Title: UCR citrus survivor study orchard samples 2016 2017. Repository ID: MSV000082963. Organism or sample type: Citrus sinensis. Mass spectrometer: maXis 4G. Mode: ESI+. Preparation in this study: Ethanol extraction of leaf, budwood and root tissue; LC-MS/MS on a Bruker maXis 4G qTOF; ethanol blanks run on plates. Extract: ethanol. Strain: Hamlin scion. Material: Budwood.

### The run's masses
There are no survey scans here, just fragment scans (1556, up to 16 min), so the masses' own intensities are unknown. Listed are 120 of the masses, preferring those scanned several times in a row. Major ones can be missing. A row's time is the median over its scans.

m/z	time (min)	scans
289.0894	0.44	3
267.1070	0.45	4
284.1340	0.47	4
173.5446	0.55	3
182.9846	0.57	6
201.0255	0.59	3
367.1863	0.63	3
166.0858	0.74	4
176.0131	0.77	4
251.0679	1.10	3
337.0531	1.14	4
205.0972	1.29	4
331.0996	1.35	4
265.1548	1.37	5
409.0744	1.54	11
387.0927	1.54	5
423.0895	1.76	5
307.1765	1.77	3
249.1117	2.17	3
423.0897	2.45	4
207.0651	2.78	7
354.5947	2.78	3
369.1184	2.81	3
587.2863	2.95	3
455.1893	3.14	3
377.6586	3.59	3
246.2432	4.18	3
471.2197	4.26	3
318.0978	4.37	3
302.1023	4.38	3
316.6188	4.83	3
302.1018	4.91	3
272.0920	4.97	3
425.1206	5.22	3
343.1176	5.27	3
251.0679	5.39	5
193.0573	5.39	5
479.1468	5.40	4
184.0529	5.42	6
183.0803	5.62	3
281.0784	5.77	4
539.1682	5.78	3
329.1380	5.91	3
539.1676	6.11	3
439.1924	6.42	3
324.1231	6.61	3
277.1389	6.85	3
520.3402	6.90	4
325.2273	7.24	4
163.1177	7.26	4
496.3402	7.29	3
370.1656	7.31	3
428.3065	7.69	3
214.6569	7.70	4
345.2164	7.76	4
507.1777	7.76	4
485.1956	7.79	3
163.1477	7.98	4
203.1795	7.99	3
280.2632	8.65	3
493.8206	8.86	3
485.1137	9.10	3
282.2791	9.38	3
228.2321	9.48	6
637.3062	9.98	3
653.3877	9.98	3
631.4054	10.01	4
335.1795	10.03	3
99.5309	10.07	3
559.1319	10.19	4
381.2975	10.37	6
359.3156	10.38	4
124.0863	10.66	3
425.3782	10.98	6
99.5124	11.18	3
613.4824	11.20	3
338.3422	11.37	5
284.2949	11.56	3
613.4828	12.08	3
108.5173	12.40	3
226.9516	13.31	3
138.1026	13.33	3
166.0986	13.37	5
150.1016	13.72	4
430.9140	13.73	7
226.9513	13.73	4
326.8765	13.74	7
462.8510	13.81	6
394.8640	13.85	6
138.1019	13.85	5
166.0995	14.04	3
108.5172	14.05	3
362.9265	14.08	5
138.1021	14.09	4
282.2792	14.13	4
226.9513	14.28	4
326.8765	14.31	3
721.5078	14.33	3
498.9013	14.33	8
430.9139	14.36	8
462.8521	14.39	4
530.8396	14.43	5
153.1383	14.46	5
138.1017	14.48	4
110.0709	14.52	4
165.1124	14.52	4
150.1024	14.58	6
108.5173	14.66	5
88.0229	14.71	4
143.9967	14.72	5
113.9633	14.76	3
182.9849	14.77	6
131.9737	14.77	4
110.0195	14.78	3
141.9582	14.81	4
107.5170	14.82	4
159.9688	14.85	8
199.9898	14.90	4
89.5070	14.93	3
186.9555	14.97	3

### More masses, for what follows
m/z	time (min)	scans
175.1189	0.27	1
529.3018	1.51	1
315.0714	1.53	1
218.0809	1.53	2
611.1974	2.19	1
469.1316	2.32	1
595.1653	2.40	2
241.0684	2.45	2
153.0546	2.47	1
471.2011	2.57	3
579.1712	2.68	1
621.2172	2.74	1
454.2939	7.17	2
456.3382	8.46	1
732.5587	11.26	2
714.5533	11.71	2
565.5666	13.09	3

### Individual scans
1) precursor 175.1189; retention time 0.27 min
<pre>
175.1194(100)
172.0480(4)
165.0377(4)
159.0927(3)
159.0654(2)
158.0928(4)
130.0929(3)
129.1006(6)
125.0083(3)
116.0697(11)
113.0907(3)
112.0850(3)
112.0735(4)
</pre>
Tentatively Arginine, NC(N)=NCCCC(N)C(=O)O or a related isomer (C6H14N4O2, [M+H]+).

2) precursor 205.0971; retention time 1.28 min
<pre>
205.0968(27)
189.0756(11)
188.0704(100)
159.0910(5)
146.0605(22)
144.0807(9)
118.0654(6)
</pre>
Tryptophan, C11H12N2O2, [M+H]+, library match (level 2). SMILES NC(Cc1c[nH]c2ccccc12)C(=O)O Ambiguous: O=C(O)CNCc1c[nH]c2ccccc12 fits too. Class: Organoheterocyclic compounds / Indoles and derivatives.
Assigned peaks:
  m/z 118.0654 C8H8N+ (loss of C3H5NO2)
  m/z 144.0807 C10H10N+ (loss of CH3NO2)
  m/z 146.0605 C9H8NO+ (loss of C2H5NO)
  m/z 159.0910 C10H11N2+ (loss of CH2O2)
  m/z 188.0704 C11H10NO2+ (loss of NH3)
  m/z 205.0968 C11H13N2O2+ (precursor)

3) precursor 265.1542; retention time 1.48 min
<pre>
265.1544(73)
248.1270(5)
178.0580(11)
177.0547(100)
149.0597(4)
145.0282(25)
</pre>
[M+H]+, C14H20N2O3, COc1cc(C=CC(=O)NCCCCN)ccc1O, Feruloylputrescine [level 2]. Compound class: Phenylpropanoids and polyketides / Cinnamic acids and derivatives.
Assigned peaks:
  m/z 145.0282 C9H5O2+
  m/z 149.0597 C9H9O2+ from *C=Cc1ccc(O)c(OC)c1
  m/z 177.0547 C10H9O3+ feruloyl acylium
  m/z 248.1270 C14H18NO3+ (loss of NH3)
  m/z 265.1544 C14H21N2O3+ (precursor)

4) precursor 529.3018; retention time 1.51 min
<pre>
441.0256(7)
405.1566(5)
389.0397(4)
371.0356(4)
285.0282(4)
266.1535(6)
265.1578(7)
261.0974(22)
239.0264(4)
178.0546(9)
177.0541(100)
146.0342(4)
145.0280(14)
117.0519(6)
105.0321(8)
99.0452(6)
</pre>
Tentatively Feruloylputrescine, COc1cc(C=CC(=O)NCCCCN)ccc1O (C14H20N2O3, [2M+H]+). Another ion of the same compound would help confirm this. (p = 0.69).
Assigned peaks:
  m/z 145.0280 C9H5O2+
  m/z 177.0541 C10H9O3+
  m/z 261.0974 C12H13N4O3+
  m/z 265.1578 C19H21O+
  m/z 266.1535 C18H20NO+

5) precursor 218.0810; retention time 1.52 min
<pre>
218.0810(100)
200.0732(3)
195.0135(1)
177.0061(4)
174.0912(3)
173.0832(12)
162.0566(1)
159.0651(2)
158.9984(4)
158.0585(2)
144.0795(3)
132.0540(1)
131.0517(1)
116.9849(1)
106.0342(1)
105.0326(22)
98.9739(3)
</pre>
Tentatively 2-(1-methyl-4-oxoquinolin-2-yl)acetic acid, Cn1c(CC(=O)O)cc(=O)c2ccccc21 (C12H11NO3, [M+H]+). A better scan would help confirm this. (p = 0.51).
Ranked candidates for C12H11NO3 [M+H]+:
  2-(1-methyl-4-oxoquinolin-2-yl)acetic acid, Cn1c(CC(=O)O)cc(=O)c2ccccc21 0.51
  2-(1-methyl-2-oxoquinolin-4-yl)acetic acid, Cn1c(=O)cc(CC(=O)O)c2ccccc21 0.06
  other 0.43
Assigned peaks:
  m/z 105.0326 C7H5O+
  m/z 173.0832 C11H11NO+•
  m/z 174.0912 C11H12NO+ (loss of CO2)
  m/z 218.0810 C12H12NO3+ (precursor)

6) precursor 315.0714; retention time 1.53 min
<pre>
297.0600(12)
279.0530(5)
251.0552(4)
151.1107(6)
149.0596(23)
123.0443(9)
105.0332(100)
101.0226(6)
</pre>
Tentatively 2-benzoyloxy-3,4,5-trihydroxyhexanedioic acid, O=C(OC(C(=O)O)C(O)C(O)C(O)C(=O)O)c1ccccc1 (C13H14O9, [M+H]+). (p = 0.62).
Ranked candidates for C13H14O9 [M+H]+:
  2-benzoyloxy-3,4,5-trihydroxyhexanedioic acid, O=C(OC(C(=O)O)C(O)C(O)C(O)C(=O)O)c1ccccc1 0.62
  other 0.38
Assigned peaks:
  m/z 101.0226 C4H5O3+
  m/z 105.0332 C7H5O+
  m/z 123.0443 C7H7O2+
  m/z 149.0596 C9H9O2+
  m/z 251.0552 C12H11O6+ (loss of CH2O2 + H2O)
  m/z 297.0600 C13H13O8+ (loss of H2O)

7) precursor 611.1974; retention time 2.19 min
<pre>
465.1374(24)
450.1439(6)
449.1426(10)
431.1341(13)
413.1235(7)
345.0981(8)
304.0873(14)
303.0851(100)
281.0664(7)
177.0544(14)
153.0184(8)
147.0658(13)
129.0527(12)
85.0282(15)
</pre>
C28H34O15, [M+H]+: Hesperidin or an isomer (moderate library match). COc1ccc(C2CC(=O)c3c(O)cc(OC4OC(COC5OC(C)C(O)C(O)C5O)C(O)C(O)C4O)cc3O2)cc1O The isomer Neohesperidin (COc1ccc(C2CC(=O)c3c(O)cc(OC4OC(CO)C(O)C(O)C4OC4OC(C)C(O)C(O)C4O)cc3O2)cc1O) fits about as well. Class: Phenylpropanoids and polyketides > Flavonoids.
Assigned peaks:
  m/z 85.0282 C4H5O2+
  m/z 147.0658 C6H11O4+
  m/z 153.0184 C7H5O4+
  m/z 177.0544 C10H9O3+
  m/z 303.0851 C16H15O6+
  m/z 413.1235 C22H21O8+
  m/z 431.1341 C22H23O9+
  m/z 449.1426 C22H25O10+
  m/z 465.1374 C22H25O11+

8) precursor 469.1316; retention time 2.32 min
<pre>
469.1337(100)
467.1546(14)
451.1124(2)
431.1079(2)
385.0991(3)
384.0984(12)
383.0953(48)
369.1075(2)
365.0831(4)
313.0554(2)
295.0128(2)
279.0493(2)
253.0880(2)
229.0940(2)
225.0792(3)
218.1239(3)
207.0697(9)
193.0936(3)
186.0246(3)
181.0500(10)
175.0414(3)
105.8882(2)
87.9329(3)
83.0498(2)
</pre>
Tentatively COc1cc(C(=O)OCC2OC(OC(C)(C)C(=O)O)C(O)C(O)C2O)cc(OC)c1O or a related isomer (C19H26O12, [M+Na]+). Another ion of the same compound would help confirm this. (p = 0.69).
Assigned peaks:
  m/z 83.0498 C5H7O+
  m/z 181.0500 C9H9O4+
  m/z 279.0493 C13H11O7+
  m/z 313.0554 C13H13O9+
  m/z 365.0831 C15H18NaO9+
  m/z 469.1337 C19H26NaO12+ (precursor)

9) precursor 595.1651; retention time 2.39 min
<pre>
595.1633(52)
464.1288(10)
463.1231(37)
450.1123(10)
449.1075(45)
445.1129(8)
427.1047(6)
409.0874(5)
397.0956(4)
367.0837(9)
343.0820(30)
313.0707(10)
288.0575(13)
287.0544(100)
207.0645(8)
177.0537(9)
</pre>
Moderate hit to kaempferol-3-O-rutinoside, O1C(COC2OC(C)C(O)C(O)C2O)C(O)C(O)C(O)C1Oc1c(-c2ccc(O)cc2)oc2cc(O)cc(O)c2c1=O; C27H30O15 as [M+H]+. The formula is firmer than the structure. (Phenylpropanoids and polyketides / Flavonoids).
Assigned peaks:
  m/z 287.0544 C15H11O6+
  m/z 449.1075 C21H21O11+
  m/z 463.1231 C22H23O11+
  m/z 595.1633 C27H31O15+ (precursor)

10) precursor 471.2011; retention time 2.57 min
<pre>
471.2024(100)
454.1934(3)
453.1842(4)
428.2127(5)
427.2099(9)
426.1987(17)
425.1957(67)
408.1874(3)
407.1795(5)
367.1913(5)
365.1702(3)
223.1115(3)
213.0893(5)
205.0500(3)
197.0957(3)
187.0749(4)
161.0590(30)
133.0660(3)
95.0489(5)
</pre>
Limonin, CC1(C)OC2CC(=O)OCC23C1CC(=O)C1(C)C3CCC2(C)C(c3ccoc3)OC(=O)C3OC321 or a close isomer (C26H30O8, [M+H]+). (p = 0.94).
Ranked candidates for C26H30O8 [M+H]+:
  Limonin, CC1(C)OC2CC(=O)OCC23C1CC(=O)C1(C)C3CCC2(C)C(c3ccoc3)OC(=O)C3OC321 0.20
  other 0.80
Assigned peaks:
  m/z 95.0489 C6H7O+
  m/z 161.0590 C10H9O2+
  m/z 187.0749 C12H11O2+
  m/z 197.0957 C14H13O+
  m/z 205.0500 C11H9O4+
  m/z 223.1115 C16H15O+
  m/z 425.1957 C25H29O6+ (loss of CH2O2)
  m/z 427.2099 C25H31O6+ (loss of CO2)

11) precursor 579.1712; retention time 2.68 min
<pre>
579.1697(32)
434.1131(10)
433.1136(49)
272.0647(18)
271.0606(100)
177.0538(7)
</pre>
Tentatively Isorhoifolin, CC1OC(OCC2OC(Oc3cc(O)c4c(=O)cc(-c5ccc(O)cc5)oc4c3)C(O)C(O)C2O)C(O)C(O)C1O or a related isomer (C27H30O14, [M+H]+). (p = 0.68).
Assigned peaks:
  m/z 177.0538 C10H9O3+
  m/z 271.0606 C15H11O5+
  m/z 433.1136 C21H21O10+
  m/z 579.1697 C27H31O14+ (precursor)

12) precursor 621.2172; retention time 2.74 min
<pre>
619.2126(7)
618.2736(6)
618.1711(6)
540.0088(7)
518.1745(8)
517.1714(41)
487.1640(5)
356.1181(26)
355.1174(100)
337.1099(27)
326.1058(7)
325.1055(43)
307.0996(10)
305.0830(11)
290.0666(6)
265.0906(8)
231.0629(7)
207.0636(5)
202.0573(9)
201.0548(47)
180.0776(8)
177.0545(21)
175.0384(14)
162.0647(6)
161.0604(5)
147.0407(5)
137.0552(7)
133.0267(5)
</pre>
Tentatively COc1cc(C2Oc3c(OC)cc(C=CC(=O)OCC4OC(OC(C)(C)C(=O)O)C(O)C(O)C4O)cc3C2CO)ccc1O or a related isomer (C30H36O14, [M+H]+). (p = 0.56). Class: 2-arylbenzofuran flavonoids.
Assigned peaks:
  m/z 161.0604 C10H9O2+
  m/z 175.0384 C10H7O3+
  m/z 177.0545 C10H9O3+
  m/z 201.0548 C12H9O3+
  m/z 265.0906 C10H17O8+
  m/z 325.1055 C19H17O5+
  m/z 355.1174 C20H19O6+
  m/z 517.1714 C26H29O11+

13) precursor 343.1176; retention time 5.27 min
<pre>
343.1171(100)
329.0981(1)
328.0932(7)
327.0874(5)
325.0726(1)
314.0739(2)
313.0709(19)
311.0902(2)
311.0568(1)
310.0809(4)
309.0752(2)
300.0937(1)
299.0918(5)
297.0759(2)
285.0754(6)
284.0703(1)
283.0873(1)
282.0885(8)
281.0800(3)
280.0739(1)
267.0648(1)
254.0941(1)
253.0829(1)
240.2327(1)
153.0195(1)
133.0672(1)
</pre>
[M+H]+, C19H18O6, COc1ccc(-c2cc(=O)c3c(OC)c(OC)c(OC)cc3o2)cc1, Scutellarein tetramethyl ether [level 2]. Class: Phenylpropanoids and polyketides / Flavonoids.
Assigned peaks:
  m/z 267.0648 C16H11O4+ (loss of C3H8O2)
  m/z 281.0800 C17H13O4+ (loss of C2H6O2)
  m/z 282.0885 C17H14O4+•
  m/z 285.0754 C16H13O5+ (loss of C3H6O)
  m/z 297.0759 C17H13O5+ (loss of C2H6O)
  m/z 299.0918 C17H15O5+ (loss of C2H4O)
  m/z 309.0752 C18H13O5+
  m/z 311.0902 C18H15O5+ (loss of CH4O)
  m/z 313.0709 C17H13O6+ (loss of C2H6)
  m/z 328.0932 C18H16O6+•
  m/z 343.1171 C19H19O6+ (precursor)

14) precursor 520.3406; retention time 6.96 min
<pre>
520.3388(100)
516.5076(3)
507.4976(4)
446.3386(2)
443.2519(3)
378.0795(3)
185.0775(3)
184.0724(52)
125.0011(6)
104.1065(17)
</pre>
Lipid: LPC 18:2 (C26H50NO7P, [M+H]+). Double-bond position and branching are not determined.
Assigned peaks:
  m/z 104.1065 C5H14NO+
  m/z 184.0724 C5H15NO4P+
  m/z 446.3386 C24H49NO4P+ (loss of C2H2O3)
  m/z 520.3388 C26H51NO7P+ (precursor)

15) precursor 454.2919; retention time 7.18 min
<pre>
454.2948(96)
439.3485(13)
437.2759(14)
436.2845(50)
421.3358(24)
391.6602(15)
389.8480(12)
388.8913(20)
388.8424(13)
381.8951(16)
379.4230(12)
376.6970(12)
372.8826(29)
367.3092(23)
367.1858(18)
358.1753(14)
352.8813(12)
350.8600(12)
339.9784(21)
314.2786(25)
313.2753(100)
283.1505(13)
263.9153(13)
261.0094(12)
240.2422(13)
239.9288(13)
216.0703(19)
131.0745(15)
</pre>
Level 3: LPE 16:0 | C21H44NO7P | [M+H]+. Branching and the place of the chain on the backbone are not determined.

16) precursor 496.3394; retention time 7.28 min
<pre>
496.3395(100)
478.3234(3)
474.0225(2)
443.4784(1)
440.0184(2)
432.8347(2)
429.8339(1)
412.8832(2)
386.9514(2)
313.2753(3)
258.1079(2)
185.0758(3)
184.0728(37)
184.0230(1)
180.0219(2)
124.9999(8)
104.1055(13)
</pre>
Lipid: LPC 16:0 (C24H50NO7P, [M+H]+).
Assigned peaks:
  m/z 124.9999 C2H6O4P+
  m/z 184.0728 C5H15NO4P+
  m/z 496.3395 C24H51NO7P+ (precursor)

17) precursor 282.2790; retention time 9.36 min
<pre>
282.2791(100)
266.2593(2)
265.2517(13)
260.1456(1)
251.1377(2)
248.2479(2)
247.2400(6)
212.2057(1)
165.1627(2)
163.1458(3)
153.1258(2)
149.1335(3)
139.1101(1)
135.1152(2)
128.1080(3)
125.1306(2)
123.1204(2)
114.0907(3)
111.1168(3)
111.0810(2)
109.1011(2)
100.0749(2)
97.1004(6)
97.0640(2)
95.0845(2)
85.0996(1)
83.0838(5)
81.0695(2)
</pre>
Lipid FA 18:1 amide (C18H35NO, [M+H]+); chains and positions are not fixed. (p = 1.00).
Assigned peaks:
  m/z 81.0695 C6H9+
  m/z 95.0845 C7H11+
  m/z 97.0640 C6H9O+
  m/z 97.1004 C7H13+
  m/z 100.0749 C5H10NO+
  m/z 109.1011 C8H13+
  m/z 111.0810 C7H11O+
  m/z 111.1168 C8H15+
  m/z 114.0907 C6H12NO+
  m/z 165.1627 C12H21+
  m/z 265.2517 C18H33O+ (loss of NH3)
  m/z 282.2791 C18H36NO+ (precursor)

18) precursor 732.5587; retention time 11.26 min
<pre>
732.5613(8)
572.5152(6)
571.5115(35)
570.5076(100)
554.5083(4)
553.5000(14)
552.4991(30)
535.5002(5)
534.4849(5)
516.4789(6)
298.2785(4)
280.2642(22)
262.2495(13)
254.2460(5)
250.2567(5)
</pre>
Tentatively the lipid HexCer 34:1;O4 (C40H77NO10, [M+H]+). A better scan would help confirm this. (p = 0.69).
Assigned peaks:
  m/z 552.4991 C34H66NO4+
  m/z 570.5076 C34H68NO5+
  m/z 732.5613 C40H78NO10+ (precursor)

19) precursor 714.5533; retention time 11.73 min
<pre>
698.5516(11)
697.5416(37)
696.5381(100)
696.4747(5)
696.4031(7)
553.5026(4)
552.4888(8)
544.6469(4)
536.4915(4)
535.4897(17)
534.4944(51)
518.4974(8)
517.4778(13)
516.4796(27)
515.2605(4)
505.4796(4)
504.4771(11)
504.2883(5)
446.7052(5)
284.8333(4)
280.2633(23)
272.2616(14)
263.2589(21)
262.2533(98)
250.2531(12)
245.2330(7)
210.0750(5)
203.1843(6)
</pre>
Tentatively the lipid HexCer 34:2;O3 (C40H75NO9, [M+H]+). A better scan would help confirm this. (p = 0.66).
Assigned peaks:
  m/z 210.0750 C10H12NO4+
  m/z 250.2531 C17H32N+
  m/z 262.2533 C18H32N+
  m/z 280.2633 C18H34NO+
  m/z 504.4771 C33H62NO2+
  m/z 517.4778 C38H61+
  m/z 696.5381 C40H74NO8+ (loss of H2O)

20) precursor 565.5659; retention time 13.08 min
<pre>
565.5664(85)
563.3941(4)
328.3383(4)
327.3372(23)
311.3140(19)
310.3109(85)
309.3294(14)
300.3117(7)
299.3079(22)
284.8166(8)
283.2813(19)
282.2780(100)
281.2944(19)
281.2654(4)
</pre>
[M+H]+ of C36H72N2O2; probably N-[2-(hexadecanoylamino)ethyl]octadecanamide, CCCCCCCCCCCCCCCCCC(=O)NCCNC(=O)CCCCCCCCCCCCCCC or a near isomer. (p = 0.74). Class: Fatty Acyls. A better scan would help confirm this.
Assigned peaks:
  m/z 281.2944 C18H37N2+
  m/z 282.2780 C18H36NO+
  m/z 310.3109 C20H40NO+
  m/z 327.3372 C20H43N2O+
  m/z 565.5664 C36H73N2O2+ (precursor)

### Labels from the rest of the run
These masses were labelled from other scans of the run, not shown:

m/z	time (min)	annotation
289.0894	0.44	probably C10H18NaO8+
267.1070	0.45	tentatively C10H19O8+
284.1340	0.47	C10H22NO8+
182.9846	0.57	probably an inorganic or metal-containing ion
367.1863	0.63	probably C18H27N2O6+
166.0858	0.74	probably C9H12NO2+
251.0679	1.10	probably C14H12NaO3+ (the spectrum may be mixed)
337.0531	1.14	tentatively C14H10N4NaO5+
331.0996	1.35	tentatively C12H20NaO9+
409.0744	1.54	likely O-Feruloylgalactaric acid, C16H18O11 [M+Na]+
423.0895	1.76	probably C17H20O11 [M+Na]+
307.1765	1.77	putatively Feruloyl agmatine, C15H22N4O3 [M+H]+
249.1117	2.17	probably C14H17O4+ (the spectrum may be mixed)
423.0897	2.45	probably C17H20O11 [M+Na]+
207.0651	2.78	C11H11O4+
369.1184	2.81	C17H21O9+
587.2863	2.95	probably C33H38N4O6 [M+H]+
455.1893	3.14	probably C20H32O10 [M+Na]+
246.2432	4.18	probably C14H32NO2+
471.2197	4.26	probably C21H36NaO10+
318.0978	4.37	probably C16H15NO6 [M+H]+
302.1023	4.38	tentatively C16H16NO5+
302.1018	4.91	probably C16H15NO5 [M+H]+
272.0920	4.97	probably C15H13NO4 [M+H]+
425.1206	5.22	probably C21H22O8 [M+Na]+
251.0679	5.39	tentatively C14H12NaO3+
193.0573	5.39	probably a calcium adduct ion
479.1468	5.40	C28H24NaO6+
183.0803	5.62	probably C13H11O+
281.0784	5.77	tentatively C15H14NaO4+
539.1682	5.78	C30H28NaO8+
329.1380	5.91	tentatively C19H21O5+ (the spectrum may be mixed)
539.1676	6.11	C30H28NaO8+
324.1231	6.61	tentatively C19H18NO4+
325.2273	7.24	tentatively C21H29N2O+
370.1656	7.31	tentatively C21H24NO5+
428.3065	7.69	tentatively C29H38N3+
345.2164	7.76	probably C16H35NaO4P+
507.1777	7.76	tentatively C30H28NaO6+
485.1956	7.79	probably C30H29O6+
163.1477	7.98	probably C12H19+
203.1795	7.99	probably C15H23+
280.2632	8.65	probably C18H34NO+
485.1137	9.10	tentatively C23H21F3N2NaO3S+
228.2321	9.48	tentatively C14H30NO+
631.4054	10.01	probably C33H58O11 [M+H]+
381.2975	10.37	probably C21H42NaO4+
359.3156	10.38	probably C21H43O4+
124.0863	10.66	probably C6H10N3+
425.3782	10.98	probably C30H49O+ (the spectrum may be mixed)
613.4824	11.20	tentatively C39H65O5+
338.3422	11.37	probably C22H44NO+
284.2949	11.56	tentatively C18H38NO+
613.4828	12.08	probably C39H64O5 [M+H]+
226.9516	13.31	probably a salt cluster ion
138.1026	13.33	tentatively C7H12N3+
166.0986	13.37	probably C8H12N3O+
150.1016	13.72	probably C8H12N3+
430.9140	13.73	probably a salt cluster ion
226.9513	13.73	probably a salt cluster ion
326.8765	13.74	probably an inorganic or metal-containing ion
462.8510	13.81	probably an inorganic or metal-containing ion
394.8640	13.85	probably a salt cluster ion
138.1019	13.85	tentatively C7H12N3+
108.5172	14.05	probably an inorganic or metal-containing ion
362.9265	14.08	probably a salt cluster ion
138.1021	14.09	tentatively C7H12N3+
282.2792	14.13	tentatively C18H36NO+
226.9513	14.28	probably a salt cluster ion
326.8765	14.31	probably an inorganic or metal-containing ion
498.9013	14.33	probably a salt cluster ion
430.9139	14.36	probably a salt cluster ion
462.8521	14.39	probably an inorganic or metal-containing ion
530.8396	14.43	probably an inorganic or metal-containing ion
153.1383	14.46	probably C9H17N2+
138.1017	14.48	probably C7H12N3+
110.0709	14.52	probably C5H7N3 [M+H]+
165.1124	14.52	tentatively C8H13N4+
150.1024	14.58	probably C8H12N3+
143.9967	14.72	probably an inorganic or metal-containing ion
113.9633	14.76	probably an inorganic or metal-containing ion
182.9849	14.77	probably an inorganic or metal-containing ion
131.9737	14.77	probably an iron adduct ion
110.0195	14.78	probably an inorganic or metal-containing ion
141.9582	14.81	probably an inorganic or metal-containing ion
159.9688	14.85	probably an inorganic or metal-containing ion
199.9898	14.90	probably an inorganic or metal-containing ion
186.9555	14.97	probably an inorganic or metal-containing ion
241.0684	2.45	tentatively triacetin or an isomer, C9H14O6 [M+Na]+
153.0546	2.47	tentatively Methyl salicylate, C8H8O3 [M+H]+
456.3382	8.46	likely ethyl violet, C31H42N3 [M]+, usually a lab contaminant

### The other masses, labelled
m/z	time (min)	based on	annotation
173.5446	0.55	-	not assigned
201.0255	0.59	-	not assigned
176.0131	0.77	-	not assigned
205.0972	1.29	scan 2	putatively Tryptophan or an isomer, C11H12N2O2 [M+H]+
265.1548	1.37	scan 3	putatively Feruloylputrescine, C14H20N2O3 [M+H]+
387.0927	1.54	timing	probably [M+H]+ of the molecule that gives 409.0744 (likely O-Feruloylgalactaric acid)
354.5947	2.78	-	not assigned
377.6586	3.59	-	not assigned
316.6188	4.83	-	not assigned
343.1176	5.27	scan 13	putatively Scutellarein tetramethyl ether, C19H18O6 [M+H]+
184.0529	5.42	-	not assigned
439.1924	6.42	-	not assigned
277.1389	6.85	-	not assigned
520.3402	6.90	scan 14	LPC 18:2, C26H50NO7P [M+H]+
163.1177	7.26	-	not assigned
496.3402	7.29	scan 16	LPC 16:0, C24H50NO7P [M+H]+
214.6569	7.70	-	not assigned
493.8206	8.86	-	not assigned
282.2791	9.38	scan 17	FA 18:1 amide, C18H35NO [M+H]+, usually a lab contaminant
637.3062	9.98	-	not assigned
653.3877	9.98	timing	probably [M+Na]+ of the molecule that gives 631.4054 (C33H58O11)
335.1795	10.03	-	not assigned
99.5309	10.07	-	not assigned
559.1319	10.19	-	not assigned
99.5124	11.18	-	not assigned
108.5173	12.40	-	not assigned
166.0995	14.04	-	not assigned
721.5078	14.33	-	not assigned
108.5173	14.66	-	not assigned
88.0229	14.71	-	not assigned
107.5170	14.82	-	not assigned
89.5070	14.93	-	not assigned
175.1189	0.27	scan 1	tentatively Arginine or an isomer, C6H14N4O2 [M+H]+
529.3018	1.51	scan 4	tentatively Feruloylputrescine, C14H20N2O3 [2M+H]+
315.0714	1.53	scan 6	tentatively 2-benzoyloxy-3,4,5-trihydroxyhexanedioic acid, C13H14O9 [M+H]+
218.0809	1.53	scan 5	tentatively 2-(1-methyl-4-oxoquinolin-2-yl)acetic acid, C12H11NO3 [M+H]+
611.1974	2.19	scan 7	tentatively Hesperidin or an isomer, C28H34O15 [M+H]+
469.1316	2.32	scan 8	tentatively COc1cc(C(=O)OCC2OC(OC(C)(C)C(=O)O)C(O)C(O)C2O)cc(OC)c1O or an isomer, C19H26O12 [M+Na]+
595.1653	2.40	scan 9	tentatively kaempferol-3-O-rutinoside or an isomer, C27H30O15 [M+H]+
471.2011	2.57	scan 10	Limonin or an isomer, C26H30O8 [M+H]+
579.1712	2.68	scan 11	tentatively Isorhoifolin or an isomer, C27H30O14 [M+H]+
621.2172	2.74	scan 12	tentatively COc1cc(C2Oc3c(OC)cc(C=CC(=O)OCC4OC(OC(C)(C)C(=O)O)C(O)C(O)C4O)cc3C2CO)ccc1O or an isomer, C30H36O14 [M+H]+
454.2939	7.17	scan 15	LPE 16:0, C21H44NO7P [M+H]+
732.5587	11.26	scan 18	tentatively HexCer 34:1;O4, C40H77NO10 [M+H]+
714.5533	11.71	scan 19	tentatively HexCer 34:2;O3, C40H75NO9 [M+H]+
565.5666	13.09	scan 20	likely N-[2-(hexadecanoylamino)ethyl]octadecanamide or an isomer, C36H72N2O2 [M+H]+, usually a lab contaminant

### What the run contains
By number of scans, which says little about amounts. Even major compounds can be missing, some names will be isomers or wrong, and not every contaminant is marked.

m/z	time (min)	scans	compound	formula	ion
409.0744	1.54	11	likely O-Feruloylgalactaric acid	C16H18O11	[M+Na]+
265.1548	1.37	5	putatively Feruloylputrescine	C14H20N2O3	[M+H]+
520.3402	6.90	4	LPC 18:2	C26H50NO7P	[M+H]+
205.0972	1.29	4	putatively Tryptophan or an isomer	C11H12N2O2	[M+H]+
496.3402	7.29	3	LPC 16:0	C24H50NO7P	[M+H]+
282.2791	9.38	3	FA 18:1 amide, usually a lab contaminant	C18H35NO	[M+H]+
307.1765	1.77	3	putatively Feruloyl agmatine	C15H22N4O3	[M+H]+
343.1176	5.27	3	putatively Scutellarein tetramethyl ether	C19H18O6	[M+H]+
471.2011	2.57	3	Limonin or an isomer	C26H30O8	[M+H]+
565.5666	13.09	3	likely N-[2-(hexadecanoylamino)ethyl]octadecanamide or an isomer, usually a lab contaminant	C36H72N2O2	[M+H]+
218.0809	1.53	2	tentatively 2-(1-methyl-4-oxoquinolin-2-yl)acetic acid	C12H11NO3	[M+H]+
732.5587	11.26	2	tentatively HexCer 34:1;O4	C40H77NO10	[M+H]+
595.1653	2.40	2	tentatively kaempferol-3-O-rutinoside or an isomer	C27H30O15	[M+H]+
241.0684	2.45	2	tentatively triacetin or an isomer	C9H14O6	[M+Na]+
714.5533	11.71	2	tentatively HexCer 34:2;O3	C40H75NO9	[M+H]+
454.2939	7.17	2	LPE 16:0	C21H44NO7P	[M+H]+
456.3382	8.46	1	likely ethyl violet, usually a lab contaminant	C31H42N3	[M]+
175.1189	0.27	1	tentatively Arginine or an isomer	C6H14N4O2	[M+H]+
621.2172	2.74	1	tentatively COc1cc(C2Oc3c(OC)cc(C=CC(=O)OCC4OC(OC(C)(C)C(=O)O)C(O)C(O)C4O)cc3C2CO)ccc1O or an isomer	C30H36O14	[M+H]+
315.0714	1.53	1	tentatively 2-benzoyloxy-3,4,5-trihydroxyhexanedioic acid	C13H14O9	[M+H]+
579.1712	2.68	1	tentatively Isorhoifolin or an isomer	C27H30O14	[M+H]+
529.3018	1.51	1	tentatively Feruloylputrescine	C14H20N2O3	[2M+H]+
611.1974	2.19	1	tentatively Hesperidin or an isomer	C28H34O15	[M+H]+
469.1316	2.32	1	tentatively COc1cc(C(=O)OCC2OC(OC(C)(C)C(=O)O)C(O)C(O)C2O)cc(OC)c1O or an isomer	C19H26O12	[M+Na]+
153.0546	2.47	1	tentatively Methyl salicylate	C8H8O3	[M+H]+